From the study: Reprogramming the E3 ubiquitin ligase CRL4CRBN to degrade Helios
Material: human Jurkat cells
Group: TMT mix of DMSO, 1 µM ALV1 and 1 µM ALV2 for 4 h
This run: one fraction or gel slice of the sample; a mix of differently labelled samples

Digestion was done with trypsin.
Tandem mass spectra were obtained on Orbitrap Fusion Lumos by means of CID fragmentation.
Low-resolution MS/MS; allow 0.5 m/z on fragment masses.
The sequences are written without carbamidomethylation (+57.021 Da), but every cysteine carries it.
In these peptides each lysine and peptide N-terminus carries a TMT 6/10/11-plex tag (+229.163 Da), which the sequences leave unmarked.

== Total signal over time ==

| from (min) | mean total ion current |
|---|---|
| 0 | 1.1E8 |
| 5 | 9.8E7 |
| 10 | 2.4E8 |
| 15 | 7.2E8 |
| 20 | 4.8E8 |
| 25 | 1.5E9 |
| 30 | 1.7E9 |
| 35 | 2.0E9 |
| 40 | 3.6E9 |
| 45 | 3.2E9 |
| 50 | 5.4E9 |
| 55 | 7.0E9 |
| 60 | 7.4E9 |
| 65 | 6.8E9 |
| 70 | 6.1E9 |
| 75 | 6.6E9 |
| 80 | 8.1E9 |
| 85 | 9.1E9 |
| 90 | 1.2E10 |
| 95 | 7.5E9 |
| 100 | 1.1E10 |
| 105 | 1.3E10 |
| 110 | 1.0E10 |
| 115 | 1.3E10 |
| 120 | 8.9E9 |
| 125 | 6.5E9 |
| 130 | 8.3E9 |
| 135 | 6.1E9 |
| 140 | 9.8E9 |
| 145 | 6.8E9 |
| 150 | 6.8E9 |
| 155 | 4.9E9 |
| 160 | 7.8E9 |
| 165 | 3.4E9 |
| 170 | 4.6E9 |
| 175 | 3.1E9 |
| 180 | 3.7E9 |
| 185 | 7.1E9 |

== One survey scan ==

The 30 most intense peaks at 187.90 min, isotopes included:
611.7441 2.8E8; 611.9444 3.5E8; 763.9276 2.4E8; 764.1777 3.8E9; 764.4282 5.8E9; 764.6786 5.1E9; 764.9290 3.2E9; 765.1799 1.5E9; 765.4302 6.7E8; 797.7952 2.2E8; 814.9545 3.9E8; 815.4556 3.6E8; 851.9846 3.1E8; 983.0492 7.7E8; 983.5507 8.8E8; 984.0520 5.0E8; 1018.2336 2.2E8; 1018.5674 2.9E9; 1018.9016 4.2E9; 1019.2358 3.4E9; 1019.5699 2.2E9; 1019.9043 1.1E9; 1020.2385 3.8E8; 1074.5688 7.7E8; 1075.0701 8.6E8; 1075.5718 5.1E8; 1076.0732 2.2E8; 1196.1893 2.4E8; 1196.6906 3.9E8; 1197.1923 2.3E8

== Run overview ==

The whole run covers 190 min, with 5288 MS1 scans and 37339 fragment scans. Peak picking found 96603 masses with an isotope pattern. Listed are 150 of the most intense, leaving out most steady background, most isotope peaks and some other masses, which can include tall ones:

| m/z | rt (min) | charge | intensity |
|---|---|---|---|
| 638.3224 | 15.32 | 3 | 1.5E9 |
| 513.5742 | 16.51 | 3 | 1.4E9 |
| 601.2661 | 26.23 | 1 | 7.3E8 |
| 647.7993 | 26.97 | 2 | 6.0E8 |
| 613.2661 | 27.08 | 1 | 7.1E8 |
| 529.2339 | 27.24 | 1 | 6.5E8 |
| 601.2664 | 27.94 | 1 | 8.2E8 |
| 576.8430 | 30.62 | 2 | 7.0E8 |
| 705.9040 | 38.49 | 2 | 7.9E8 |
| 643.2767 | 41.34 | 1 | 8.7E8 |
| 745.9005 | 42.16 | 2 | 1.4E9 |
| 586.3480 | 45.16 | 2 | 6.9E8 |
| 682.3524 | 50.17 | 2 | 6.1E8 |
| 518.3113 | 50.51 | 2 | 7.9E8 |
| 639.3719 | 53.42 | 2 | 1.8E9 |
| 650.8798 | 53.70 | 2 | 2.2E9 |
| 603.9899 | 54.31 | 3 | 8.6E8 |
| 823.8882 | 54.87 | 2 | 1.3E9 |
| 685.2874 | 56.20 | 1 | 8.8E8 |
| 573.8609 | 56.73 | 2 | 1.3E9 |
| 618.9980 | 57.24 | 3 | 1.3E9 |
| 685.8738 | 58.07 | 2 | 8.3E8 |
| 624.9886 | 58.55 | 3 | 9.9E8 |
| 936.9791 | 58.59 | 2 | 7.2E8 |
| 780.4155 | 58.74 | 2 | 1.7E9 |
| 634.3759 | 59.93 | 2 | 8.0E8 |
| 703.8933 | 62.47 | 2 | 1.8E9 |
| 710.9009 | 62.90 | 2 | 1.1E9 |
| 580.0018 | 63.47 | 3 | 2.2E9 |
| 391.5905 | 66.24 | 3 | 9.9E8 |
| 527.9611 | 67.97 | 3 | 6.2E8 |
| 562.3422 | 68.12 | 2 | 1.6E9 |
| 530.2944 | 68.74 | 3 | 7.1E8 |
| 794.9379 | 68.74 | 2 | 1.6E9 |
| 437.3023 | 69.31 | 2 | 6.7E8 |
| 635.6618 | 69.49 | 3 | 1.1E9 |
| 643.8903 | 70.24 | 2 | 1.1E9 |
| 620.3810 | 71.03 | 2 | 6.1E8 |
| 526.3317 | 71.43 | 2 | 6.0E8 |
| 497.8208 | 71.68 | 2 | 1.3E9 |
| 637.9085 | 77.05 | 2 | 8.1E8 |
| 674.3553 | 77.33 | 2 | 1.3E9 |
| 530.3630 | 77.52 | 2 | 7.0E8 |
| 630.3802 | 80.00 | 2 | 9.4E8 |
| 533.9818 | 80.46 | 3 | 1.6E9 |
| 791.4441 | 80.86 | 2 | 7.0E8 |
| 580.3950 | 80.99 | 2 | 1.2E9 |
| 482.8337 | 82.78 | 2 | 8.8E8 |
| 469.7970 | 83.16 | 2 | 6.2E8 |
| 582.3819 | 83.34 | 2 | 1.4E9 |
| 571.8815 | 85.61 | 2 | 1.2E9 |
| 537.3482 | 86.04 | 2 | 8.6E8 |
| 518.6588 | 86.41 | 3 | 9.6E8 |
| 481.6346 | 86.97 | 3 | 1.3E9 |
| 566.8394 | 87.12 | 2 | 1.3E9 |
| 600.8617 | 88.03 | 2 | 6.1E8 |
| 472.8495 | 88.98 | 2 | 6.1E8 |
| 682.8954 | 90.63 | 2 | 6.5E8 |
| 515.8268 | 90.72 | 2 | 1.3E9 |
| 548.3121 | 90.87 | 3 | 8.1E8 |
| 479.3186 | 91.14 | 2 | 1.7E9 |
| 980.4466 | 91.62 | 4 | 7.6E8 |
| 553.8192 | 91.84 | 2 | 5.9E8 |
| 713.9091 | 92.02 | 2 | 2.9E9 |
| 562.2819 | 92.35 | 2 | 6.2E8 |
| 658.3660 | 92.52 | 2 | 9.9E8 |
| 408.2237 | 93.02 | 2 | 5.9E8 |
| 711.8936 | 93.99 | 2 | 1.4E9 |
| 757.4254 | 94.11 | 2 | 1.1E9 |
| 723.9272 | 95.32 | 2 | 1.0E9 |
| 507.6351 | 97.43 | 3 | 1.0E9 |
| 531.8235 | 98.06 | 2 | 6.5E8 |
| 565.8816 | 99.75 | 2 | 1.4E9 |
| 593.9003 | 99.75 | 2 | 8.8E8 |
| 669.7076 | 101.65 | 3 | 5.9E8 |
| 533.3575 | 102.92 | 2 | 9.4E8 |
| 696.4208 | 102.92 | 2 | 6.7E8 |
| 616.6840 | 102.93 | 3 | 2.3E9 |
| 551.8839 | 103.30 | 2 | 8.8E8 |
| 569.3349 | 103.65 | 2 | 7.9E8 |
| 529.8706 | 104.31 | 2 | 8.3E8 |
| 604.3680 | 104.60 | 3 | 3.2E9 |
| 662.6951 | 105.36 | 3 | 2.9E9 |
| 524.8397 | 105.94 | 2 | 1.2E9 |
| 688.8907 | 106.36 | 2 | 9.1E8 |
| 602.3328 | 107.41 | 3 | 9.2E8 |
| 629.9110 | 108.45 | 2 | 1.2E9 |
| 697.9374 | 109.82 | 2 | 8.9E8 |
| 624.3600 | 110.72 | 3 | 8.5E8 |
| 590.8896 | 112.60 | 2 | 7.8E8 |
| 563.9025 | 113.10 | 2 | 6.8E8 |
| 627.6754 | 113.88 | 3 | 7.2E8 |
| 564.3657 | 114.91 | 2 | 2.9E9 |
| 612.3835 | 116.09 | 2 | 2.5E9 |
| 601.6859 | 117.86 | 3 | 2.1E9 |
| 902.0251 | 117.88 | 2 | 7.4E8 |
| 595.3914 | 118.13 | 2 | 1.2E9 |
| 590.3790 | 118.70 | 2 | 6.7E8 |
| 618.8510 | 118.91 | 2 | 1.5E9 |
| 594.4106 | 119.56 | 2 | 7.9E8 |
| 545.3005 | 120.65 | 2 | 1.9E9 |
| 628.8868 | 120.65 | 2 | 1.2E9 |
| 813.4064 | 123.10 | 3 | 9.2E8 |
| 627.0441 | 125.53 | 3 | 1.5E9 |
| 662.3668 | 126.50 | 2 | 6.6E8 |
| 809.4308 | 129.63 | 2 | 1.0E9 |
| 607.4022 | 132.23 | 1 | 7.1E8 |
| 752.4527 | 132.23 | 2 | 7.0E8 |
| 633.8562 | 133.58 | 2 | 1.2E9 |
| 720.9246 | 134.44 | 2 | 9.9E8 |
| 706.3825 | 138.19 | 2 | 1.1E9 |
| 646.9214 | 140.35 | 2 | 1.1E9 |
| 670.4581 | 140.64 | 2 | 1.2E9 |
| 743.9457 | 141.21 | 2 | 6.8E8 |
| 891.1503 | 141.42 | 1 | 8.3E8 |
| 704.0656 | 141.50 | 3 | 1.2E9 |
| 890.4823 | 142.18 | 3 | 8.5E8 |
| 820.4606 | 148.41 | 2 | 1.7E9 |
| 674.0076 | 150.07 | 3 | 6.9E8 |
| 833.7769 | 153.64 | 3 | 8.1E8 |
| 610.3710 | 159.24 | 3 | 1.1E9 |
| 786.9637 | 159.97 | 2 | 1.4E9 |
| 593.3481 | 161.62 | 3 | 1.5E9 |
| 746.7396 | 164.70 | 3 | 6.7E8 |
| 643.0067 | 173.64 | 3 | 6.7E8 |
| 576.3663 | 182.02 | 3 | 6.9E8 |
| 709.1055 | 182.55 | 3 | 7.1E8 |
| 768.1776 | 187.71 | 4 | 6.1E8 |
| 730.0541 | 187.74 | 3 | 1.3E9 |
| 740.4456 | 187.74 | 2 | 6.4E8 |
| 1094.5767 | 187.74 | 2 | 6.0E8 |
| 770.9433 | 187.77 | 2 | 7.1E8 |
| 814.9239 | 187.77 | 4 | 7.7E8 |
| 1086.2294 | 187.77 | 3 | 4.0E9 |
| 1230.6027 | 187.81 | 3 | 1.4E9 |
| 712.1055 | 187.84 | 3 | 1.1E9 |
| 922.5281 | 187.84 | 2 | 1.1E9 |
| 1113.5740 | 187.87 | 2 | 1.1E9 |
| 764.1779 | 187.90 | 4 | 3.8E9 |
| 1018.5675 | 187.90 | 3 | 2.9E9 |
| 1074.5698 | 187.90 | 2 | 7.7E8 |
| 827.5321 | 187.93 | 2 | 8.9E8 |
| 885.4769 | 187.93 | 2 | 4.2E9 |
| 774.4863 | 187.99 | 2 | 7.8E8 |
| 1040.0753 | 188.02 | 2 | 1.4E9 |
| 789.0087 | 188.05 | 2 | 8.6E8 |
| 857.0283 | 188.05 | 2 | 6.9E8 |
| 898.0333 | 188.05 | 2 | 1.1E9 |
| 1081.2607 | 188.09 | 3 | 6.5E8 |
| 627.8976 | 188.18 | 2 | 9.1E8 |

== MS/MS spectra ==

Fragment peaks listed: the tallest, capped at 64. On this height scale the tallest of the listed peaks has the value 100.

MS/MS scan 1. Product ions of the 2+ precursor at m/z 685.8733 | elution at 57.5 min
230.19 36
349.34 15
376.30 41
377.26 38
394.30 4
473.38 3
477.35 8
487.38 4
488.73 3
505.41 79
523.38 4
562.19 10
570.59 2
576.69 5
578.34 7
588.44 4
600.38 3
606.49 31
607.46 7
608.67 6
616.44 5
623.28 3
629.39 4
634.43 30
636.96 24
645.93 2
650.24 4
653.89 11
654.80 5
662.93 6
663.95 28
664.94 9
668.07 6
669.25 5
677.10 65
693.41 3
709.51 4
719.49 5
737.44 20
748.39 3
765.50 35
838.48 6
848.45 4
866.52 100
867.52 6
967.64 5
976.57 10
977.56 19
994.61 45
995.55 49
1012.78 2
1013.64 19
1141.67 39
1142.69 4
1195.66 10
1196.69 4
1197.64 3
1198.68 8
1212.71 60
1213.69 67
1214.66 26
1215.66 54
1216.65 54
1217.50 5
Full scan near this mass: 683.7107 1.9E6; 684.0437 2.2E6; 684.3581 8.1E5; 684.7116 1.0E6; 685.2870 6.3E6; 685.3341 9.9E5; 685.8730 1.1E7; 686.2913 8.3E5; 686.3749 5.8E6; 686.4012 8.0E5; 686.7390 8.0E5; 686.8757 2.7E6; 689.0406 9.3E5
Assignment: FQTMEEK - confident, 99%
Protein: Large ribosomal subunit protein uL3 (RPL3, P39023)
Annotated peaks: 349.34 -> a1, 376.30 -> y1, 477.35 -> a2, 505.41 -> y2 or b2, 578.34 -> a3, 588.44 -> b3-H2O, 606.49 -> b3, 607.46 -> b3 iso1, 616.44 -> y3-H2O, 634.43 -> y3, 677.10 -> p-H2O++, 709.51 -> a4, 719.49 -> b4-H2O, 737.44 -> b4, 748.39 -> y4-NH3, 765.50 -> y4, 838.48 -> a5, 866.52 -> y5, 867.52 -> y5 iso1, 967.64 -> a6, 976.57 -> y6-H2O, 977.56 -> b6-H2O or y6-NH3, 994.61 -> y6, 995.55 -> b6

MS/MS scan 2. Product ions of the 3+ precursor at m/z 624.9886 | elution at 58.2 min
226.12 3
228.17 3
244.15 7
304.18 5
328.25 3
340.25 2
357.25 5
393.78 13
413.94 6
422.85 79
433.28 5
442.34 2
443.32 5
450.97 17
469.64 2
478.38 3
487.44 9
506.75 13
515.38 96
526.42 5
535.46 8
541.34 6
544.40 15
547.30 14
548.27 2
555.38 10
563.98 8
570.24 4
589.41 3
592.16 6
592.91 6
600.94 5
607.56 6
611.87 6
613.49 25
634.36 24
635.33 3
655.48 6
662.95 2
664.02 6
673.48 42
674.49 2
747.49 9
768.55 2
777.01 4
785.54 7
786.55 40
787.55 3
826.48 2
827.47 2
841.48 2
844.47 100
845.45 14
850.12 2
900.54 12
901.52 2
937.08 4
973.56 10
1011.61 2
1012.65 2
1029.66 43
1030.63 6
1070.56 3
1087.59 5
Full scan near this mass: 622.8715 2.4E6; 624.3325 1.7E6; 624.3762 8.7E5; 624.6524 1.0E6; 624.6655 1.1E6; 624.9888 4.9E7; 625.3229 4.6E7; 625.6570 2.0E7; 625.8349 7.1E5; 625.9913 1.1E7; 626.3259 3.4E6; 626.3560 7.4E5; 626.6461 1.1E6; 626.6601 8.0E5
Assignment: NVTELNEPLSNEER - confident, 99%
Protein: 14-3-3 protein gamma (YWHAG, P61981)
Annotated peaks: 304.18 -> y2, 393.78 -> b5++, 422.85 -> y7++, 433.28 -> y3, 443.32 -> b2, 450.97 -> b6++, 487.44 -> y8++, 506.75 -> b7-H2O++ or b7-NH3++, 515.38 -> b7++, 526.42 -> b3-H2O, 544.40 -> b3 or y9++, 547.30 -> y4, 548.27 -> y4 iso1, 563.98 -> b8++, 600.94 -> y10++, 634.36 -> y5, 635.33 -> y5 iso1, 664.02 -> b10++, 673.48 -> b4, 674.49 -> b4 iso1, 747.49 -> y6, 768.55 -> b5-H2O, 785.54 -> b12++, 786.55 -> b5, 787.55 -> b5 iso1, 827.47 -> y7-NH3, 844.47 -> y7, 845.45 -> y7 iso1, 900.54 -> b6, 901.52 -> b6 iso1, 973.56 -> y8, 1011.61 -> b7-H2O, 1029.66 -> b7, 1030.63 -> b7 iso1, 1070.56 -> y9-NH3, 1087.59 -> y9

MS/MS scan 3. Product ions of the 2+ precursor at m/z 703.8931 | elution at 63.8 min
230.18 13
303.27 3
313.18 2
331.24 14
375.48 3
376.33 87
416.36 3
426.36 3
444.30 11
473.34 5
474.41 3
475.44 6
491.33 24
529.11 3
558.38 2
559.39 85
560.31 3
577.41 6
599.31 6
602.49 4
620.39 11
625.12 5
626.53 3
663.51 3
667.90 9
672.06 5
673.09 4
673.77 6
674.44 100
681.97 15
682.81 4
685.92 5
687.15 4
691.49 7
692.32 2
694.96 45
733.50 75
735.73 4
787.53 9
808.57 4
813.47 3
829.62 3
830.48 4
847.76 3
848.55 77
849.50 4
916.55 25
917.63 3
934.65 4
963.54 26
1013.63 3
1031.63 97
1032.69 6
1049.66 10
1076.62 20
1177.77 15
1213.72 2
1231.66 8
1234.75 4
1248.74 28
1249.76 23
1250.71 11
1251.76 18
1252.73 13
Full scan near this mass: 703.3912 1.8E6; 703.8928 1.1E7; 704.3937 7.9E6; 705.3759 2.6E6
Assignment: TIDDLEDK - confident, 99%
Protein: Isoform 2 of Tropomyosin alpha-3 chain (TPM3, P06753-2)
Annotated peaks: 303.27 -> a1, 331.24 -> b1, 376.33 -> y1, 416.36 -> a2, 426.36 -> b2-H2O, 444.30 -> b2, 491.33 -> y2, 559.39 -> b3, 560.31 -> b3 iso1, 620.39 -> y3, 674.44 -> b4, 694.96 -> p-H2O++, 733.50 -> y4, 787.53 -> b5, 830.48 -> y5-H2O, 848.55 -> y5, 849.50 -> y5 iso1, 916.55 -> b6, 917.63 -> b6 iso1, 963.54 -> y6, 1013.63 -> b7-H2O, 1031.63 -> b7, 1032.69 -> b7 iso1, 1076.62 -> y7

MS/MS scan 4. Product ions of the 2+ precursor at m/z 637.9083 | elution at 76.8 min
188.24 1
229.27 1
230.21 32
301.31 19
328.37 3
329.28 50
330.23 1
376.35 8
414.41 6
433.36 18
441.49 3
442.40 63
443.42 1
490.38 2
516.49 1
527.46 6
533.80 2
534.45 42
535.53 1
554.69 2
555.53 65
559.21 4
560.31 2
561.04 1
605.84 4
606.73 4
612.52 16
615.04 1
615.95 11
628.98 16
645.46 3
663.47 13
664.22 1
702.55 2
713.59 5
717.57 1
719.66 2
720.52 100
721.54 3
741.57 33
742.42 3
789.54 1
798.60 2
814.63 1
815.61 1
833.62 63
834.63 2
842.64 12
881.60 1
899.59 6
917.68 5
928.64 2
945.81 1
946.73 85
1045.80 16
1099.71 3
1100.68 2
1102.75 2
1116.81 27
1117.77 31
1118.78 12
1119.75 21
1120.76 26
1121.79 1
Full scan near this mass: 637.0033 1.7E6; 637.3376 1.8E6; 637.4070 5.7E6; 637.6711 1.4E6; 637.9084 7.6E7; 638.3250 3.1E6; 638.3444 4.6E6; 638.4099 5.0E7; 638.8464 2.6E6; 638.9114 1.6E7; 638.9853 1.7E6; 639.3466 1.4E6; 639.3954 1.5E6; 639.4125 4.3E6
Assignment: VLLGETGK - confident, 99%
Protein: Small ribosomal subunit protein uS17 (RPS11, P62280)
Annotated peaks: 301.31 -> a1, 329.28 -> b1, 376.35 -> y1, 414.41 -> a2, 433.36 -> y2, 442.40 -> b2, 443.42 -> b2 iso1, 527.46 -> a3, 534.45 -> y3, 535.53 -> y3 iso1, 555.53 -> b3, 612.52 -> b4, 628.98 -> p-H2O++, 645.46 -> y4-H2O, 663.47 -> y4, 702.55 -> y5-H2O, 713.59 -> a5, 720.52 -> y5, 721.54 -> y5 iso1, 741.57 -> b5, 742.42 -> b5 iso1, 833.62 -> y6, 834.63 -> y6 iso1, 842.64 -> b6, 899.59 -> b7, 946.73 -> y7

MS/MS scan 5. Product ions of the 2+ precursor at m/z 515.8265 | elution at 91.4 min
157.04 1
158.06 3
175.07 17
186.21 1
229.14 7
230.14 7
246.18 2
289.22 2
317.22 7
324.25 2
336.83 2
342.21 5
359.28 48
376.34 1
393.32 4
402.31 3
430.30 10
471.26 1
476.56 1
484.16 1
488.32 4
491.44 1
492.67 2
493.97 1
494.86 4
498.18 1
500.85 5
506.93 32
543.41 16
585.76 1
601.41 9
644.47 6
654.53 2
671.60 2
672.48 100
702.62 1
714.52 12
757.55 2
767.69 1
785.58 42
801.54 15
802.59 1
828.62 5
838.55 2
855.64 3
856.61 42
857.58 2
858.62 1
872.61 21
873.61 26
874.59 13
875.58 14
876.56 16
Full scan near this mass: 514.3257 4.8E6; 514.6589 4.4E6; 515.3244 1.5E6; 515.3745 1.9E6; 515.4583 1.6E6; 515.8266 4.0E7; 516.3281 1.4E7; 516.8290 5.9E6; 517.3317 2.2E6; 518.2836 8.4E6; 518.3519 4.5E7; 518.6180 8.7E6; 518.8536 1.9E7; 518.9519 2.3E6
Assignment: SLLELAR - confident, 99%
Protein: Nuclear autoantigenic sperm protein (NASP, P49321)
Annotated peaks: 158.06 -> y1-NH3, 175.07 -> y1, 229.14 -> y2-NH3, 317.22 -> b1, 342.21 -> y3-NH3, 359.28 -> y3, 402.31 -> a2, 430.30 -> b2, 488.32 -> y4, 506.93 -> p-H2O++, 543.41 -> b3, 601.41 -> y5, 644.47 -> a4, 672.48 -> b4, 714.52 -> y6, 785.58 -> b5, 828.62 -> a6, 856.61 -> b6, 857.58 -> b6 iso1

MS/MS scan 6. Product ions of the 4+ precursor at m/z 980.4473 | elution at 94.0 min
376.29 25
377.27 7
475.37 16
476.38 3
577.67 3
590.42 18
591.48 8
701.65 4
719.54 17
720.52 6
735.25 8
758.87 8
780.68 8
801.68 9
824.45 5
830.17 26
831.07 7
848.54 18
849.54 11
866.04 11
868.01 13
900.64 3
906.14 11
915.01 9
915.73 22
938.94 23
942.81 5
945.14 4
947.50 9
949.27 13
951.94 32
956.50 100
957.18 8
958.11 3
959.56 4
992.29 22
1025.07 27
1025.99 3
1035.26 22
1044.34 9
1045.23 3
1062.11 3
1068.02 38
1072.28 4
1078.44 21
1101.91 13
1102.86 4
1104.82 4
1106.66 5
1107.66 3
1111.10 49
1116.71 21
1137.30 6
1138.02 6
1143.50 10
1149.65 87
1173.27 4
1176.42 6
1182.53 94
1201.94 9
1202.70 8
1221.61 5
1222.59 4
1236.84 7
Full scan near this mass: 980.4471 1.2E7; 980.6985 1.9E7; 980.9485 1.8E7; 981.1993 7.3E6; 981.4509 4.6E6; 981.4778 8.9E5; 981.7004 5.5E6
Assignment: CGSGPVHISGQHLVAVEEDAES[+79.9663]EDEEEEDVK - fairly confident, 90%
Protein: Nucleophosmin (NPM1, P06748)
Annotated peaks: 376.29 -> y1, 377.27 -> y1 iso1, 475.37 -> y2, 476.38 -> y2 iso1, 590.42 -> y3, 719.54 -> y4, 720.52 -> y4 iso1, 780.68 -> b13++, 801.68 -> b21+++, 830.17 -> b14++, 848.54 -> y5, 849.54 -> y5 iso1, 868.01 -> y13-H3PO4++, 906.14 -> b16-H2O++ or b24-H3PO4+++, 915.01 -> b16++, 959.56 -> y6-H2O, 1044.34 -> b18++, 1101.91 -> b19++, 1137.30 -> b20++, 1201.94 -> b21++, 1221.61 -> y8, 1222.59 -> y8 iso1

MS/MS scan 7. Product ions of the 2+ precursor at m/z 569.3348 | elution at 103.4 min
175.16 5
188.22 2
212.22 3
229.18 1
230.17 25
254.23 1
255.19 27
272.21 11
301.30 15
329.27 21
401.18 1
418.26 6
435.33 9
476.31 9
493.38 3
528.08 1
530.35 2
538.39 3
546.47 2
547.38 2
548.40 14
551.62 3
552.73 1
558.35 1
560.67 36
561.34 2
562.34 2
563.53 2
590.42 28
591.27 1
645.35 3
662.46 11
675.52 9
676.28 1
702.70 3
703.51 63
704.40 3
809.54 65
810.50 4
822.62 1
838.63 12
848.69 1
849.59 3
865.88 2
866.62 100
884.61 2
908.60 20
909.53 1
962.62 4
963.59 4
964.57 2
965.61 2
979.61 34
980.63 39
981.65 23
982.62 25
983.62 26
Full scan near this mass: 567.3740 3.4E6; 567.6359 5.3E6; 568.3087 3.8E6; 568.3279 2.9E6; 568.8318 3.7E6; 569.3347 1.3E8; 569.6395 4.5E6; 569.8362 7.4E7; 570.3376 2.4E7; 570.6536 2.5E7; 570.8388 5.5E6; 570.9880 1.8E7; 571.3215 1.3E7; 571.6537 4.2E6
Assignment: VFNLYPR - confident, 99%
Protein: Dihydropyrimidinase-related protein 2 (DPYSL2, Q16555)
Annotated peaks: 175.16 -> y1, 255.19 -> y2-NH3, 272.21 -> y2, 301.30 -> a1, 329.27 -> b1, 418.26 -> y3-NH3, 435.33 -> y3, 476.31 -> b2, 548.40 -> y4, 560.67 -> p-H2O++, 590.42 -> b3, 591.27 -> b3 iso1, 645.35 -> y5-NH3, 662.46 -> y5, 675.52 -> a4, 703.51 -> b4, 704.40 -> b4 iso1, 809.54 -> y6, 810.50 -> y6 iso1, 849.59 -> b5-NH3, 866.62 -> b5, 963.59 -> b6, 964.57 -> b6 iso1

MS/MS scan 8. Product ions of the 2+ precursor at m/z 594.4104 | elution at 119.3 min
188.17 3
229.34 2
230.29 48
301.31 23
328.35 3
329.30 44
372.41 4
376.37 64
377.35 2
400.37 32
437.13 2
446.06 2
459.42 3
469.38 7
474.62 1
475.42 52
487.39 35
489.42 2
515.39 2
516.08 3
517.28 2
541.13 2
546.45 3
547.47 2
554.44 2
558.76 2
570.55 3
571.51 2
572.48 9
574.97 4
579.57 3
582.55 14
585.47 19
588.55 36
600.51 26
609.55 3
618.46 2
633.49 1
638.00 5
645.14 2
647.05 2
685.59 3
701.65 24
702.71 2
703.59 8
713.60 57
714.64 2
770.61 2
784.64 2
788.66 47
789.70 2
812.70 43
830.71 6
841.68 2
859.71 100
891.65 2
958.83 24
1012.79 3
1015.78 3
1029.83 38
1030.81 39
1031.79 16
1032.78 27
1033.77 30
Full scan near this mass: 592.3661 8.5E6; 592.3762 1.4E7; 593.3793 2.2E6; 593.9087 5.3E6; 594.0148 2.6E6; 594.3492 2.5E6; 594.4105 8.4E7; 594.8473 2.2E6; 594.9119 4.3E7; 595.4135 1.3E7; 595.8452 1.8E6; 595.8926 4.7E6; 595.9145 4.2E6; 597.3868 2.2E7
Assignment: VASLLVK - confident, 99%
Protein: Hypoxanthine-guanine phosphoribosyltransferase (HPRT1, P00492) (or a close relative)
Annotated peaks: 301.31 -> a1, 329.30 -> b1, 372.41 -> a2, 376.37 -> y1, 377.35 -> y1 iso1, 400.37 -> b2, 459.42 -> a3, 469.38 -> b3-H2O, 475.42 -> y2, 487.39 -> b3, 570.55 -> y3-H2O, 572.48 -> a4, 582.55 -> b4-H2O, 585.47 -> p-H2O++, 588.55 -> y3, 600.51 -> b4, 685.59 -> a5, 701.65 -> y4, 702.71 -> y4 iso1, 713.60 -> b5, 714.64 -> b5 iso1, 770.61 -> y5-H2O, 788.66 -> y5, 789.70 -> y5 iso1, 812.70 -> b6, 859.71 -> y6

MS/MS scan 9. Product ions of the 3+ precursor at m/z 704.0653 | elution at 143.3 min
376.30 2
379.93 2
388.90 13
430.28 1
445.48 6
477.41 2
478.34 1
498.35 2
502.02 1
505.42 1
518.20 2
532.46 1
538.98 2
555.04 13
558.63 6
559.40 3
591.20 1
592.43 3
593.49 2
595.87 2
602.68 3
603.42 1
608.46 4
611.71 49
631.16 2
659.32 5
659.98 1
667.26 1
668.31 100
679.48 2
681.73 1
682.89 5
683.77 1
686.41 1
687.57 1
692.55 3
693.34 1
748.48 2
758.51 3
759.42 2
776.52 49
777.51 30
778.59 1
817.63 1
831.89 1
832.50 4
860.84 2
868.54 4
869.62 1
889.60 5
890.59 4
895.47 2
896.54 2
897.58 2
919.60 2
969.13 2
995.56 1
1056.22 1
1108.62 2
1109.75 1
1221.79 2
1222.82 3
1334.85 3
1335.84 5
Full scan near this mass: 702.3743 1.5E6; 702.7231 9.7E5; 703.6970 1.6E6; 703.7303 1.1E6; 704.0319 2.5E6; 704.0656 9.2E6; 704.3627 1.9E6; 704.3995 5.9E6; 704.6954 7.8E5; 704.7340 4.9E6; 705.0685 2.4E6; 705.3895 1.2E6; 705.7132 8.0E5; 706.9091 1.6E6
Assignment: TFNTSTGGLLLPSDTK - confident, 99%
Protein: X-ray repair cross-complementing protein 6 (XRCC6, P12956)
Annotated peaks: 376.30 -> y1, 388.90 -> y5++, 445.48 -> y6++, 477.41 -> y2, 555.04 -> b9++, 558.63 -> y8++, 611.71 -> b10++, 668.31 -> b11++, 758.51 -> y5-H2O, 776.52 -> y5, 777.51 -> y5 iso1, 889.60 -> y6, 995.56 -> b8, 1108.62 -> b9, 1109.75 -> b9 iso1, 1334.85 -> b11

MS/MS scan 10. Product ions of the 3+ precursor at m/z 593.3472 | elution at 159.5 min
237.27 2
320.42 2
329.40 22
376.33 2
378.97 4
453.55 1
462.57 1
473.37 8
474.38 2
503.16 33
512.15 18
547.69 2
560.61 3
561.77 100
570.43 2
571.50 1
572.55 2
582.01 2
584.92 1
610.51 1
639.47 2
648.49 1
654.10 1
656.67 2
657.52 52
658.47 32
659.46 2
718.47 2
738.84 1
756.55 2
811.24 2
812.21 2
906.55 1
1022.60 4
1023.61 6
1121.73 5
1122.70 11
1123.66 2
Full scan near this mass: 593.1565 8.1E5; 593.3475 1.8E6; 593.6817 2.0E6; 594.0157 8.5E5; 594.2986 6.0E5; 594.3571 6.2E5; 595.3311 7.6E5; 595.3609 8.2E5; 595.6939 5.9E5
Assignment: IMNTFSVVPSPK - confident, 99%
Protein: Tubulin beta chain (TUBB, P07437) (or a close relative)
Annotated peaks: 329.40 -> y4++, 376.33 -> y1, 378.97 -> y5++, 473.37 -> y2, 474.38 -> b2, 503.16 -> b7-H2O++, 512.15 -> b7++, 561.77 -> b8++, 657.52 -> y4, 718.47 -> y11++, 1022.60 -> b7, 1121.73 -> b8

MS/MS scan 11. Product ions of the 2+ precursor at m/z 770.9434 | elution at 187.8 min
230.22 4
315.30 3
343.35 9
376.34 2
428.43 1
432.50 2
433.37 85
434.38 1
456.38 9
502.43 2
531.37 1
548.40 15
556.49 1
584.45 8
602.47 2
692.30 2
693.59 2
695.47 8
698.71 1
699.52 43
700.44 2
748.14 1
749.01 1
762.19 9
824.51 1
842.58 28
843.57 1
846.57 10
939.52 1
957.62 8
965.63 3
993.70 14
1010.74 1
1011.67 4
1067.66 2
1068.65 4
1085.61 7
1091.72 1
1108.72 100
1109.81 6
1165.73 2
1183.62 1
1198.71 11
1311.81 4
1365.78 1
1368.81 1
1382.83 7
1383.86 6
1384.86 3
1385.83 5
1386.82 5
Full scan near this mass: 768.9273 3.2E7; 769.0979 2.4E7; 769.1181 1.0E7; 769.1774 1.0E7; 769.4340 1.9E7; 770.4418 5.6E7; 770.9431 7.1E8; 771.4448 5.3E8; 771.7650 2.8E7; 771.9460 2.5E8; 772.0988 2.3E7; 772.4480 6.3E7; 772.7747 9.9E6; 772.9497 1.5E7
Assignment: LLQDFFN[+0.9840]GK - confident, 99%
Protein: Heat shock cognate 71 kDa protein (HSPA8, P11142) (or a close relative)
Annotated peaks: 315.30 -> a1, 343.35 -> b1, 376.34 -> y1, 428.43 -> a2, 433.37 -> y2, 434.38 -> y2 iso1, 456.38 -> b2, 548.40 -> y3, 556.49 -> a3, 584.45 -> b3, 695.47 -> y4, 699.52 -> b4, 700.44 -> b4 iso1, 762.19 -> p-H2O++, 842.58 -> y5, 843.57 -> y5 iso1, 846.57 -> b5, 939.52 -> y6-H2O, 957.62 -> y6, 965.63 -> a6, 993.70 -> b6, 1067.66 -> y7-H2O, 1068.65 -> y7-NH3, 1085.61 -> y7, 1108.72 -> b7, 1109.81 -> b7 iso1, 1165.73 -> b8, 1198.71 -> y8

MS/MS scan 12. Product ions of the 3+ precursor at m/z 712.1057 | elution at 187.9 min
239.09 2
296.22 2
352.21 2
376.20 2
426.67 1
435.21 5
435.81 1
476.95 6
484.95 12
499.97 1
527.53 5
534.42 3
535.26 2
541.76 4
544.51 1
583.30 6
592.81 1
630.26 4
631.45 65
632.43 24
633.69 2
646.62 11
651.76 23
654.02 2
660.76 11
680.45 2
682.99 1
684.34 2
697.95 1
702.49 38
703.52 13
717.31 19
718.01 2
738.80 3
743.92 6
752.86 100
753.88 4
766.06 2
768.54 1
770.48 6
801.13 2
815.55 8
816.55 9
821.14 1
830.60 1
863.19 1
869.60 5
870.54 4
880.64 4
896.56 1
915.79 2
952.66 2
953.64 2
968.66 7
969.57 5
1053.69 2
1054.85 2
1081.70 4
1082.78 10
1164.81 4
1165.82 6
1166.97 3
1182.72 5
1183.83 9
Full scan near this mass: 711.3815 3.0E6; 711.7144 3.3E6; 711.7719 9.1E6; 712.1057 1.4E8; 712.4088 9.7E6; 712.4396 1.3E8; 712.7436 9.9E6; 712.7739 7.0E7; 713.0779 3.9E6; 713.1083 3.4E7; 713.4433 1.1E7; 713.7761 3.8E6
Assignment: LQAVEVVITHLAPGTK - confident, 99%
Protein: Calcium-regulated heat-stable protein 1 (CARHSP1, Q9Y2V2)
Annotated peaks: 476.95 -> y7++, 484.95 -> b7++, 527.53 -> y8++, 534.42 -> y3, 631.45 -> y4, 632.43 -> y4 iso1, 651.76 -> b10-H2O++ or b10-NH3++, 660.76 -> b10++, 702.49 -> y5, 703.52 -> y5 iso1, 717.31 -> b11++, 752.86 -> b12++, 770.48 -> b5, 815.55 -> y6, 869.60 -> b6, 952.66 -> y7, 968.66 -> b7, 969.57 -> b7 iso1, 1053.69 -> y8, 1054.85 -> y8 iso1, 1081.70 -> b8, 1164.81 -> b9-H2O, 1165.82 -> b9-NH3, 1166.97 -> b9-NH3 iso1, 1182.72 -> b9

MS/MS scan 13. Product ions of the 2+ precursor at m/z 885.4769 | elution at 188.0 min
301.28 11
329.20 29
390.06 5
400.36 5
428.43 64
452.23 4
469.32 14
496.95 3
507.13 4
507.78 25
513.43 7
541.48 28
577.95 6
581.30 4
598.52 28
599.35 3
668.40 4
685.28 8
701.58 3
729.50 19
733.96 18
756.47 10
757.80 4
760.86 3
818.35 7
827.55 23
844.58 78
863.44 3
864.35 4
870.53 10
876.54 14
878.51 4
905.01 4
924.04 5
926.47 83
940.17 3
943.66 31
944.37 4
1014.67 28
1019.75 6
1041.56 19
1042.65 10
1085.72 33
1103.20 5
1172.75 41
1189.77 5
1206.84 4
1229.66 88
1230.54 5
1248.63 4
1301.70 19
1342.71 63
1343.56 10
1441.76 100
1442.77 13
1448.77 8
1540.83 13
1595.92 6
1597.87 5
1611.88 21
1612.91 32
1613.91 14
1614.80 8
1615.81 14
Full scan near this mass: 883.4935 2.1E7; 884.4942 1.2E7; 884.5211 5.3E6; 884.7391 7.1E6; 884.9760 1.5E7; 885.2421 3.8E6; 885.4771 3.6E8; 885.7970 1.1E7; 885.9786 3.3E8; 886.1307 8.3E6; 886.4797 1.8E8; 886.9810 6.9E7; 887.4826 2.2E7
Assignment: VVIGMDVAASEFFR - confident, 99%
Protein: Alpha-enolase (ENO1, P06733)
Annotated peaks: 301.28 -> a1, 329.20 -> b1, 400.36 -> a2, 428.43 -> b2, 452.23 -> y3-NH3, 469.32 -> y3, 513.43 -> a3, 541.48 -> b3, 581.30 -> y4-NH3, 598.52 -> b4, 599.35 -> b4 iso1, 668.40 -> y5-NH3, 685.28 -> y5, 701.58 -> a5, 729.50 -> b5, 756.47 -> y6, 827.55 -> y7, 844.58 -> b6, 876.54 -> p-H2O++, 926.47 -> y8, 943.66 -> b7, 1014.67 -> b8, 1041.56 -> y9, 1042.65 -> y9 iso1, 1085.72 -> b9, 1172.75 -> b10 or y10, 1229.66 -> y11, 1230.54 -> y11 iso1, 1301.70 -> b11, 1342.71 -> y12, 1343.56 -> y12 iso1, 1441.76 -> y13, 1442.77 -> y13 iso1, 1448.77 -> b12, 1595.92 -> b13

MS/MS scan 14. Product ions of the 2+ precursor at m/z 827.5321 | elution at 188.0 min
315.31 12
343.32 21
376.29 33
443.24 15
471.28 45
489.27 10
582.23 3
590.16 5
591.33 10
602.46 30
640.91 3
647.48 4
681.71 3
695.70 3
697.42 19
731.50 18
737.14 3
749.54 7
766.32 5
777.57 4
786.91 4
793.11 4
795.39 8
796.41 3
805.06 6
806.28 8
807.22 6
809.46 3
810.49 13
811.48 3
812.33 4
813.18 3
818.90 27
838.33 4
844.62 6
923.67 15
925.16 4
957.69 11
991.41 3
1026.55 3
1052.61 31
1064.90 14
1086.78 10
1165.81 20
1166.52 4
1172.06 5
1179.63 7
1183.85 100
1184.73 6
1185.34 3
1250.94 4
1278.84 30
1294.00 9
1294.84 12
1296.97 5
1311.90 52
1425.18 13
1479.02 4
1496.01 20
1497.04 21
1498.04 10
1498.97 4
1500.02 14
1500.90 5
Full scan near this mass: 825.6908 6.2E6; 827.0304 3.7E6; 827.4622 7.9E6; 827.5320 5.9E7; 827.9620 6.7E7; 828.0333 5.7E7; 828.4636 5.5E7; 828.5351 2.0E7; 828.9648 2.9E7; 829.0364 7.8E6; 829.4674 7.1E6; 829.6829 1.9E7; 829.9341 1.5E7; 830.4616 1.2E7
Assignment: IQPEILELIK - confident, 99%
Protein: Engulfment and cell motility protein 1 (ELMO1, Q92556) (or a close relative)
Annotated peaks: 315.31 -> a1, 343.32 -> b1, 376.29 -> y1, 443.24 -> a2, 471.28 -> b2, 489.27 -> y2, 602.46 -> y3, 697.42 -> b4, 731.50 -> y4, 810.49 -> b5, 811.48 -> b5 iso1, 844.62 -> y5, 923.67 -> b6, 957.69 -> y6, 1052.61 -> b7, 1086.78 -> y7, 1165.81 -> b8, 1183.85 -> y8, 1184.73 -> y8 iso1, 1278.84 -> b9, 1294.84 -> y9-NH3, 1311.90 -> y9

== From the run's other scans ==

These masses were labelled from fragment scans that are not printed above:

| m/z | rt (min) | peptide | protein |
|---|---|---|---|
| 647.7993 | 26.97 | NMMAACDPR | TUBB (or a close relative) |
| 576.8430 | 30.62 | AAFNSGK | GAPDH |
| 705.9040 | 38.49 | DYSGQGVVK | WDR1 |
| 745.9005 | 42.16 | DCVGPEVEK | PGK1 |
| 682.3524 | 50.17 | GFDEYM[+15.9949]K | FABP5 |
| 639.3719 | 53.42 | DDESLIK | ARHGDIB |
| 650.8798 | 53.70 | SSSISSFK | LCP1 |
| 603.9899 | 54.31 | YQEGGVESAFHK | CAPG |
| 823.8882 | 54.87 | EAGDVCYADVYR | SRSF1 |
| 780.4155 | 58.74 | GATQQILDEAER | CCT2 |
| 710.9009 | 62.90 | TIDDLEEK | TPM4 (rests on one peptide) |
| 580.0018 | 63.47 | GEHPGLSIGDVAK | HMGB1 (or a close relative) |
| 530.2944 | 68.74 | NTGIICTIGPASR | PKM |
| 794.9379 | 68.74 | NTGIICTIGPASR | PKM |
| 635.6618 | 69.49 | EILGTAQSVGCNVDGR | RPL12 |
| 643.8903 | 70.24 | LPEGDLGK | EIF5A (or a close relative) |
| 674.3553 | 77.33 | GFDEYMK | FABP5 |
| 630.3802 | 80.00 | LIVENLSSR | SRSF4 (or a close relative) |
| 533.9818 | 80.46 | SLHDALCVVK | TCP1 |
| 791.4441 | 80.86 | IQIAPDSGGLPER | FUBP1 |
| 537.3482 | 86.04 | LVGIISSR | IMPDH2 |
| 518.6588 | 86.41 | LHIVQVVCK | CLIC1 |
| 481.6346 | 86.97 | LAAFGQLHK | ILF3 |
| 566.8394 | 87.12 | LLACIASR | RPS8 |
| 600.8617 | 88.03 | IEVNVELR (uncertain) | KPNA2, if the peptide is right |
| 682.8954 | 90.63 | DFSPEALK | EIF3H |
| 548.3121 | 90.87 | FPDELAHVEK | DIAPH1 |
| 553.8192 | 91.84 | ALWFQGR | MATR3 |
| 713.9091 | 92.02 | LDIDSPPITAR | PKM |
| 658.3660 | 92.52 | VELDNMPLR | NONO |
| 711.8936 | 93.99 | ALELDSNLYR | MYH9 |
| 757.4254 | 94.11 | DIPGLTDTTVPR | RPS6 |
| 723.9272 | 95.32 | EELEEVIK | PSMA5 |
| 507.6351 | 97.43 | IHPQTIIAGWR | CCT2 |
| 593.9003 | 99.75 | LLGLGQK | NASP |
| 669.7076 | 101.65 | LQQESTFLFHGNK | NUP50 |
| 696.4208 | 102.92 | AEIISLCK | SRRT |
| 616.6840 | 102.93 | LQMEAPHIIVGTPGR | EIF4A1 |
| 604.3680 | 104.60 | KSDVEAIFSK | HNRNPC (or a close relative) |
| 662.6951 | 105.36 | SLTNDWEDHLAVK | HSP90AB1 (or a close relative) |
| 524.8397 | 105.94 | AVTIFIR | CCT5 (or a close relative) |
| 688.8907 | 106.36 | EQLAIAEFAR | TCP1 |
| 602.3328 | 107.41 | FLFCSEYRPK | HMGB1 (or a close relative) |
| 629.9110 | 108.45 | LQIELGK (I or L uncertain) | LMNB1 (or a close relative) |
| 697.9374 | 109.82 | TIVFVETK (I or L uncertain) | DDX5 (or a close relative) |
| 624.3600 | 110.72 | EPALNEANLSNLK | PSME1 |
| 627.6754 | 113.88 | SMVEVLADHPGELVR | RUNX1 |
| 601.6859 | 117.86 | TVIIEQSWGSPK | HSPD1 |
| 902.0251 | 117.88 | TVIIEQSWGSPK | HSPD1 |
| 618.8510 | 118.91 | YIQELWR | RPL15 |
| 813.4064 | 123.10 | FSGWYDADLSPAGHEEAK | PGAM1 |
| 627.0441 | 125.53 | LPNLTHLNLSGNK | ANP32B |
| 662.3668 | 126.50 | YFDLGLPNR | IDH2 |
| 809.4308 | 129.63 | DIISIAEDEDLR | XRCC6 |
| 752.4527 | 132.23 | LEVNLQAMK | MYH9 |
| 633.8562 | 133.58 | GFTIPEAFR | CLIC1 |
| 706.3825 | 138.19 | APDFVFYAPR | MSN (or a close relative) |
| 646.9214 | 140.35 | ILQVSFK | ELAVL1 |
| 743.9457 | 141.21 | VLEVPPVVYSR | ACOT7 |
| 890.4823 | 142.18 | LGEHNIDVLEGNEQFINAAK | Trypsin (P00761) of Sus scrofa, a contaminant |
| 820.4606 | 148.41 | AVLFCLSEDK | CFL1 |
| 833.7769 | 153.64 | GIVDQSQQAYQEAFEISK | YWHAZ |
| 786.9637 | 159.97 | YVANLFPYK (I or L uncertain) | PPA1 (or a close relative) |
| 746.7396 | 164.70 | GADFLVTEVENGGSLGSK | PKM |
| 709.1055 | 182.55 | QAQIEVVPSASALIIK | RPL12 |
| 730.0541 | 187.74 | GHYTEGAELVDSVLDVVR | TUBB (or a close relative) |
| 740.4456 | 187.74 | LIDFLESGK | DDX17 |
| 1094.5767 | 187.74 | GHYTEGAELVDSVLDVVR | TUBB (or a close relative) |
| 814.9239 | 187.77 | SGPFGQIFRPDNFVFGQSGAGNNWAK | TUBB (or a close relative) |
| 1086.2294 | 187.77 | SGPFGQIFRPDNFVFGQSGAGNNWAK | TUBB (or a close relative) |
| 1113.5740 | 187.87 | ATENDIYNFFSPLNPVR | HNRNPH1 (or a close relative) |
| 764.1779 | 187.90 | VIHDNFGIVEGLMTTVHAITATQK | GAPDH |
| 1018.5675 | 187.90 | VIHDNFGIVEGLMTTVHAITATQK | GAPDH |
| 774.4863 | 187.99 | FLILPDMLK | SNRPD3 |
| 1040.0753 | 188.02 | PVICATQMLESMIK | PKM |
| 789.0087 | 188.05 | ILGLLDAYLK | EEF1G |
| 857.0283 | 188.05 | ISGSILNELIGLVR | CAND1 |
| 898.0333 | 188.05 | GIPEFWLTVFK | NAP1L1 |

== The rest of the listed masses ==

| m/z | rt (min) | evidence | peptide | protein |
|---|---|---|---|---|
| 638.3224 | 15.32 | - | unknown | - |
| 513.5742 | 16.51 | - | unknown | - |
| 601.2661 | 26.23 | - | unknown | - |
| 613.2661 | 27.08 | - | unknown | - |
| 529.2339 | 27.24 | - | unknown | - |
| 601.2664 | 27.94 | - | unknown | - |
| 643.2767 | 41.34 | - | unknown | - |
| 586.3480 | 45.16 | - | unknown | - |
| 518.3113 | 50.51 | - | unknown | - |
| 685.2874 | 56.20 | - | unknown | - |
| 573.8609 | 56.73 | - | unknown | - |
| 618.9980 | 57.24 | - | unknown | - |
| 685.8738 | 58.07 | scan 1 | FQTMEEK | RPL3 |
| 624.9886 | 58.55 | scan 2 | NVTELNEPLSNEER | YWHAG |
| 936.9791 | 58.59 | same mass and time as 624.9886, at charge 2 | NVTELNEPLSNEER | YWHAG |
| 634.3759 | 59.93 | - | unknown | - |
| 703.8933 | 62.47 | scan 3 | TIDDLEDK | TPM3 |
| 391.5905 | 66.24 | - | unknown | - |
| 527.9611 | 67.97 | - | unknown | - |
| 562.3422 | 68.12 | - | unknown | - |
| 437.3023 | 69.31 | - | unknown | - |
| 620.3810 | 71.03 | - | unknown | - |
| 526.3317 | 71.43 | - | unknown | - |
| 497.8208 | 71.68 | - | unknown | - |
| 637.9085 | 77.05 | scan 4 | VLLGETGK | RPS11 |
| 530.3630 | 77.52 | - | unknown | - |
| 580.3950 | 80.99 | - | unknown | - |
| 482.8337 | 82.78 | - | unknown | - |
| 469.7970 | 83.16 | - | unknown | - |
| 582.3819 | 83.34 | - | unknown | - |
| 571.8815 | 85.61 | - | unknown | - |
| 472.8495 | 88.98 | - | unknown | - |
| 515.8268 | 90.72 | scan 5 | SLLELAR | NASP |
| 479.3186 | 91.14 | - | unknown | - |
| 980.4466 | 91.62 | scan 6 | CGSGPVHISGQHLVAVEEDAES[+79.9663]EDEEEEDVK | NPM1 |
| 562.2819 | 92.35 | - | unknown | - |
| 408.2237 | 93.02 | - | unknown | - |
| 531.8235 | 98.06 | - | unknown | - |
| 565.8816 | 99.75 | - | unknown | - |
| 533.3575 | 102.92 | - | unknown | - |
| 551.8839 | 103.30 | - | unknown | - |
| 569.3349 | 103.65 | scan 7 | VFNLYPR | DPYSL2 |
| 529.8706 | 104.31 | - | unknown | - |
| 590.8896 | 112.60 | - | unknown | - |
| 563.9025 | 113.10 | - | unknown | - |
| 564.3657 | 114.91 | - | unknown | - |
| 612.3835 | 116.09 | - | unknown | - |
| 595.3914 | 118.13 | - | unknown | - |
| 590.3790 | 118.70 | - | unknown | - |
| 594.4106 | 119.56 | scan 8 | VASLLVK | HPRT1 (or a close relative) |
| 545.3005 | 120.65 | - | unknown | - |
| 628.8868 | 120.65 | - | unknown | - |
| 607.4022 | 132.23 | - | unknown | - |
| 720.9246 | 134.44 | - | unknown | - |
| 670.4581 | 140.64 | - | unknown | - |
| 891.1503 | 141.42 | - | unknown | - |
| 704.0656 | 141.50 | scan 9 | TFNTSTGGLLLPSDTK | XRCC6 |
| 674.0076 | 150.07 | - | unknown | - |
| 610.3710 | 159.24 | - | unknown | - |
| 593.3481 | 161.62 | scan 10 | IMNTFSVVPSPK | TUBB (or a close relative) |
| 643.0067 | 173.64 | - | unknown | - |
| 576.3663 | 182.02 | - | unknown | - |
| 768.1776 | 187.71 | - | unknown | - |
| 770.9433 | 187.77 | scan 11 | LLQDFFN[+0.9840]GK | HSPA8 (or a close relative) |
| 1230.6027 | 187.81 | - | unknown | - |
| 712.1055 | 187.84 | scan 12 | LQAVEVVITHLAPGTK | CARHSP1 |
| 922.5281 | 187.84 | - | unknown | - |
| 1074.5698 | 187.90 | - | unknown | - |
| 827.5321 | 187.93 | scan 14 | IQPEILELIK | ELMO1 (or a close relative) |
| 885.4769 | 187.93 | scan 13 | VVIGMDVAASEFFR | ENO1 |
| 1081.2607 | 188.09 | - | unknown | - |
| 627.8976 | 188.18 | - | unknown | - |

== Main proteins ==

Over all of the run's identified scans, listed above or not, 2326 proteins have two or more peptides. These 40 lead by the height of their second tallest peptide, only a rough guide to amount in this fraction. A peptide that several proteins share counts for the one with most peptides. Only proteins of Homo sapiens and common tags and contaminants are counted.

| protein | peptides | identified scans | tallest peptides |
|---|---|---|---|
| Pyruvate kinase PKM (PKM, P14618) | 18 | 52 | 2.9E9 1.6E9 1.4E9 |
| Tubulin beta chain (TUBB, P07437) | 23 | 107 | 4.0E9 1.5E9 6.0E8 |
| X-ray repair cross-complementing protein 6 (XRCC6, P12956) | 9 | 18 | 1.2E9 1.0E9 1.8E7 |
| T-complex protein 1 subunit beta (CCT2, P78371) | 8 | 15 | 1.7E9 1.0E9 3.3E8 |
| Chloride intracellular channel protein 1 (CLIC1, O00299) | 7 | 13 | 1.2E9 9.6E8 2.4E8 |
| High mobility group protein B1 (HMGB1, P09429) | 8 | 15 | 2.2E9 9.2E8 1.8E7 |
| T-complex protein 1 subunit alpha (TCP1, P17987) | 7 | 14 | 1.6E9 9.1E8 5.4E8 |
| Nuclear autoantigenic sperm protein (NASP, P49321) | 9 | 24 | 1.3E9 8.8E8 4.1E8 |
| Elongation factor 1-gamma (EEF1G, P26641) | 9 | 14 | 8.8E8 8.6E8 1.2E8 |
| Large ribosomal subunit protein uL11 (RPL12, P30050) | 7 | 18 | 1.1E9 7.1E8 1.2E8 |
| Myosin-9 (MYH9, P35579) | 30 | 50 | 1.4E9 7.0E8 1.8E8 |
| Glyceraldehyde-3-phosphate dehydrogenase (GAPDH, P04406) | 22 | 44 | 2.9E9 7.0E8 1.5E8 |
| Elongation factor 2 (EEF2, P13639) | 15 | 36 | 5.7E8 5.6E8 2.5E8 |
| Lamin-B1 (LMNB1, P20700) | 7 | 17 | 1.2E9 5.6E8 3.7E7 |
| Eukaryotic translation initiation factor 4 gamma 1 (EIF4G1, Q04637) | 7 | 8 | 5.8E8 5.5E8 1.7E8 |
| Cofilin-1 (CFL1, P23528) | 9 | 19 | 1.7E9 5.4E8 4.4E8 |
| Probable ATP-dependent RNA helicase DDX5 (DDX5, P17844) | 9 | 25 | 8.9E8 5.3E8 1.2E7 |
| Importin subunit alpha-1 (KPNA2, P52292) | 4 | 5 | 6.1E8 5.3E8 1.4E7 |
| Filamin-A (FLNA, P21333) | 27 | 39 | 5.5E8 5.1E8 4.2E8 |
| Fatty acid-binding protein 5 (FABP5, Q01469) | 5 | 38 | 1.3E9 5.1E8 1.0E7 |
| Ubiquitin-like modifier-activating enzyme 1 (UBA1, P22314) | 16 | 36 | 8.4E8 4.9E8 3.9E8 |
| 14-3-3 protein gamma (YWHAG, P61981) | 7 | 18 | 9.9E8 4.9E8 8.3E6 |
| ATP synthase F(1) complex subunit alpha, mitochondrial (ATP5F1A, P25705) | 6 | 10 | 5.0E8 4.7E8 6.7E6 |
| Elongation factor 1-delta (EEF1D, P29692) | 6 | 10 | 8.0E8 4.6E8 3.1E8 |
| Plastin-2 (LCP1, P13796) | 19 | 22 | 2.2E9 4.4E8 3.3E7 |
| Protein diaphanous homolog 1 (DIAPH1, O60610) | 9 | 13 | 8.1E8 4.3E8 9.1E7 |
| U5 small nuclear ribonucleoprotein 200 kDa helicase (SNRNP200, O75643) | 19 | 30 | 5.8E8 4.2E8 2.1E8 |
| Protein disulfide-isomerase A3 (PDIA3, P30101) | 8 | 14 | 5.8E8 4.2E8 3.8E7 |
| T-complex protein 1 subunit theta (CCT8, P50990) | 10 | 27 | 9.8E8 4.1E8 2.7E8 |
| Proteasome subunit alpha type-2 (PSMA2, P25787) | 6 | 17 | 4.8E8 4.1E8 3.5E7 |
| Matrin-3 (MATR3, P43243) | 11 | 15 | 5.9E8 4.1E8 5.0E7 |
| Nucleolar RNA helicase 2 (DDX21, Q9NR30) | 9 | 12 | 4.1E8 4.0E8 6.6E7 |
| Transitional endoplasmic reticulum ATPase (VCP, P55072) | 13 | 36 | 9.3E8 3.9E8 2.9E8 |
| Lamina-associated polypeptide 2, isoform alpha (TMPO, P42166) | 5 | 9 | 4.2E8 3.9E8 9.8E7 |
| Heterogeneous nuclear ribonucleoprotein H (HNRNPH1, P31943) | 9 | 47 | 1.1E9 3.7E8 3.3E8 |
| Large ribosomal subunit protein eL6 (RPL6, Q02878) | 4 | 8 | 4.4E8 3.7E8 2.9E7 |
| Isocitrate dehydrogenase [NADP], mitochondrial (IDH2, P48735) | 4 | 23 | 6.6E8 3.6E8 5.6E7 |
| Ras-related protein Rap-1b (RAP1B, P61224) (or a close relative) | 5 | 9 | 6.0E8 3.6E8 4.7E7 |
| ATP-citrate synthase (ACLY, P53396) | 15 | 19 | 4.0E8 3.5E8 1.2E8 |
| Splicing factor 3A subunit 3 (SF3A3, Q12874) | 5 | 11 | 5.5E8 3.5E8 1.2E8 |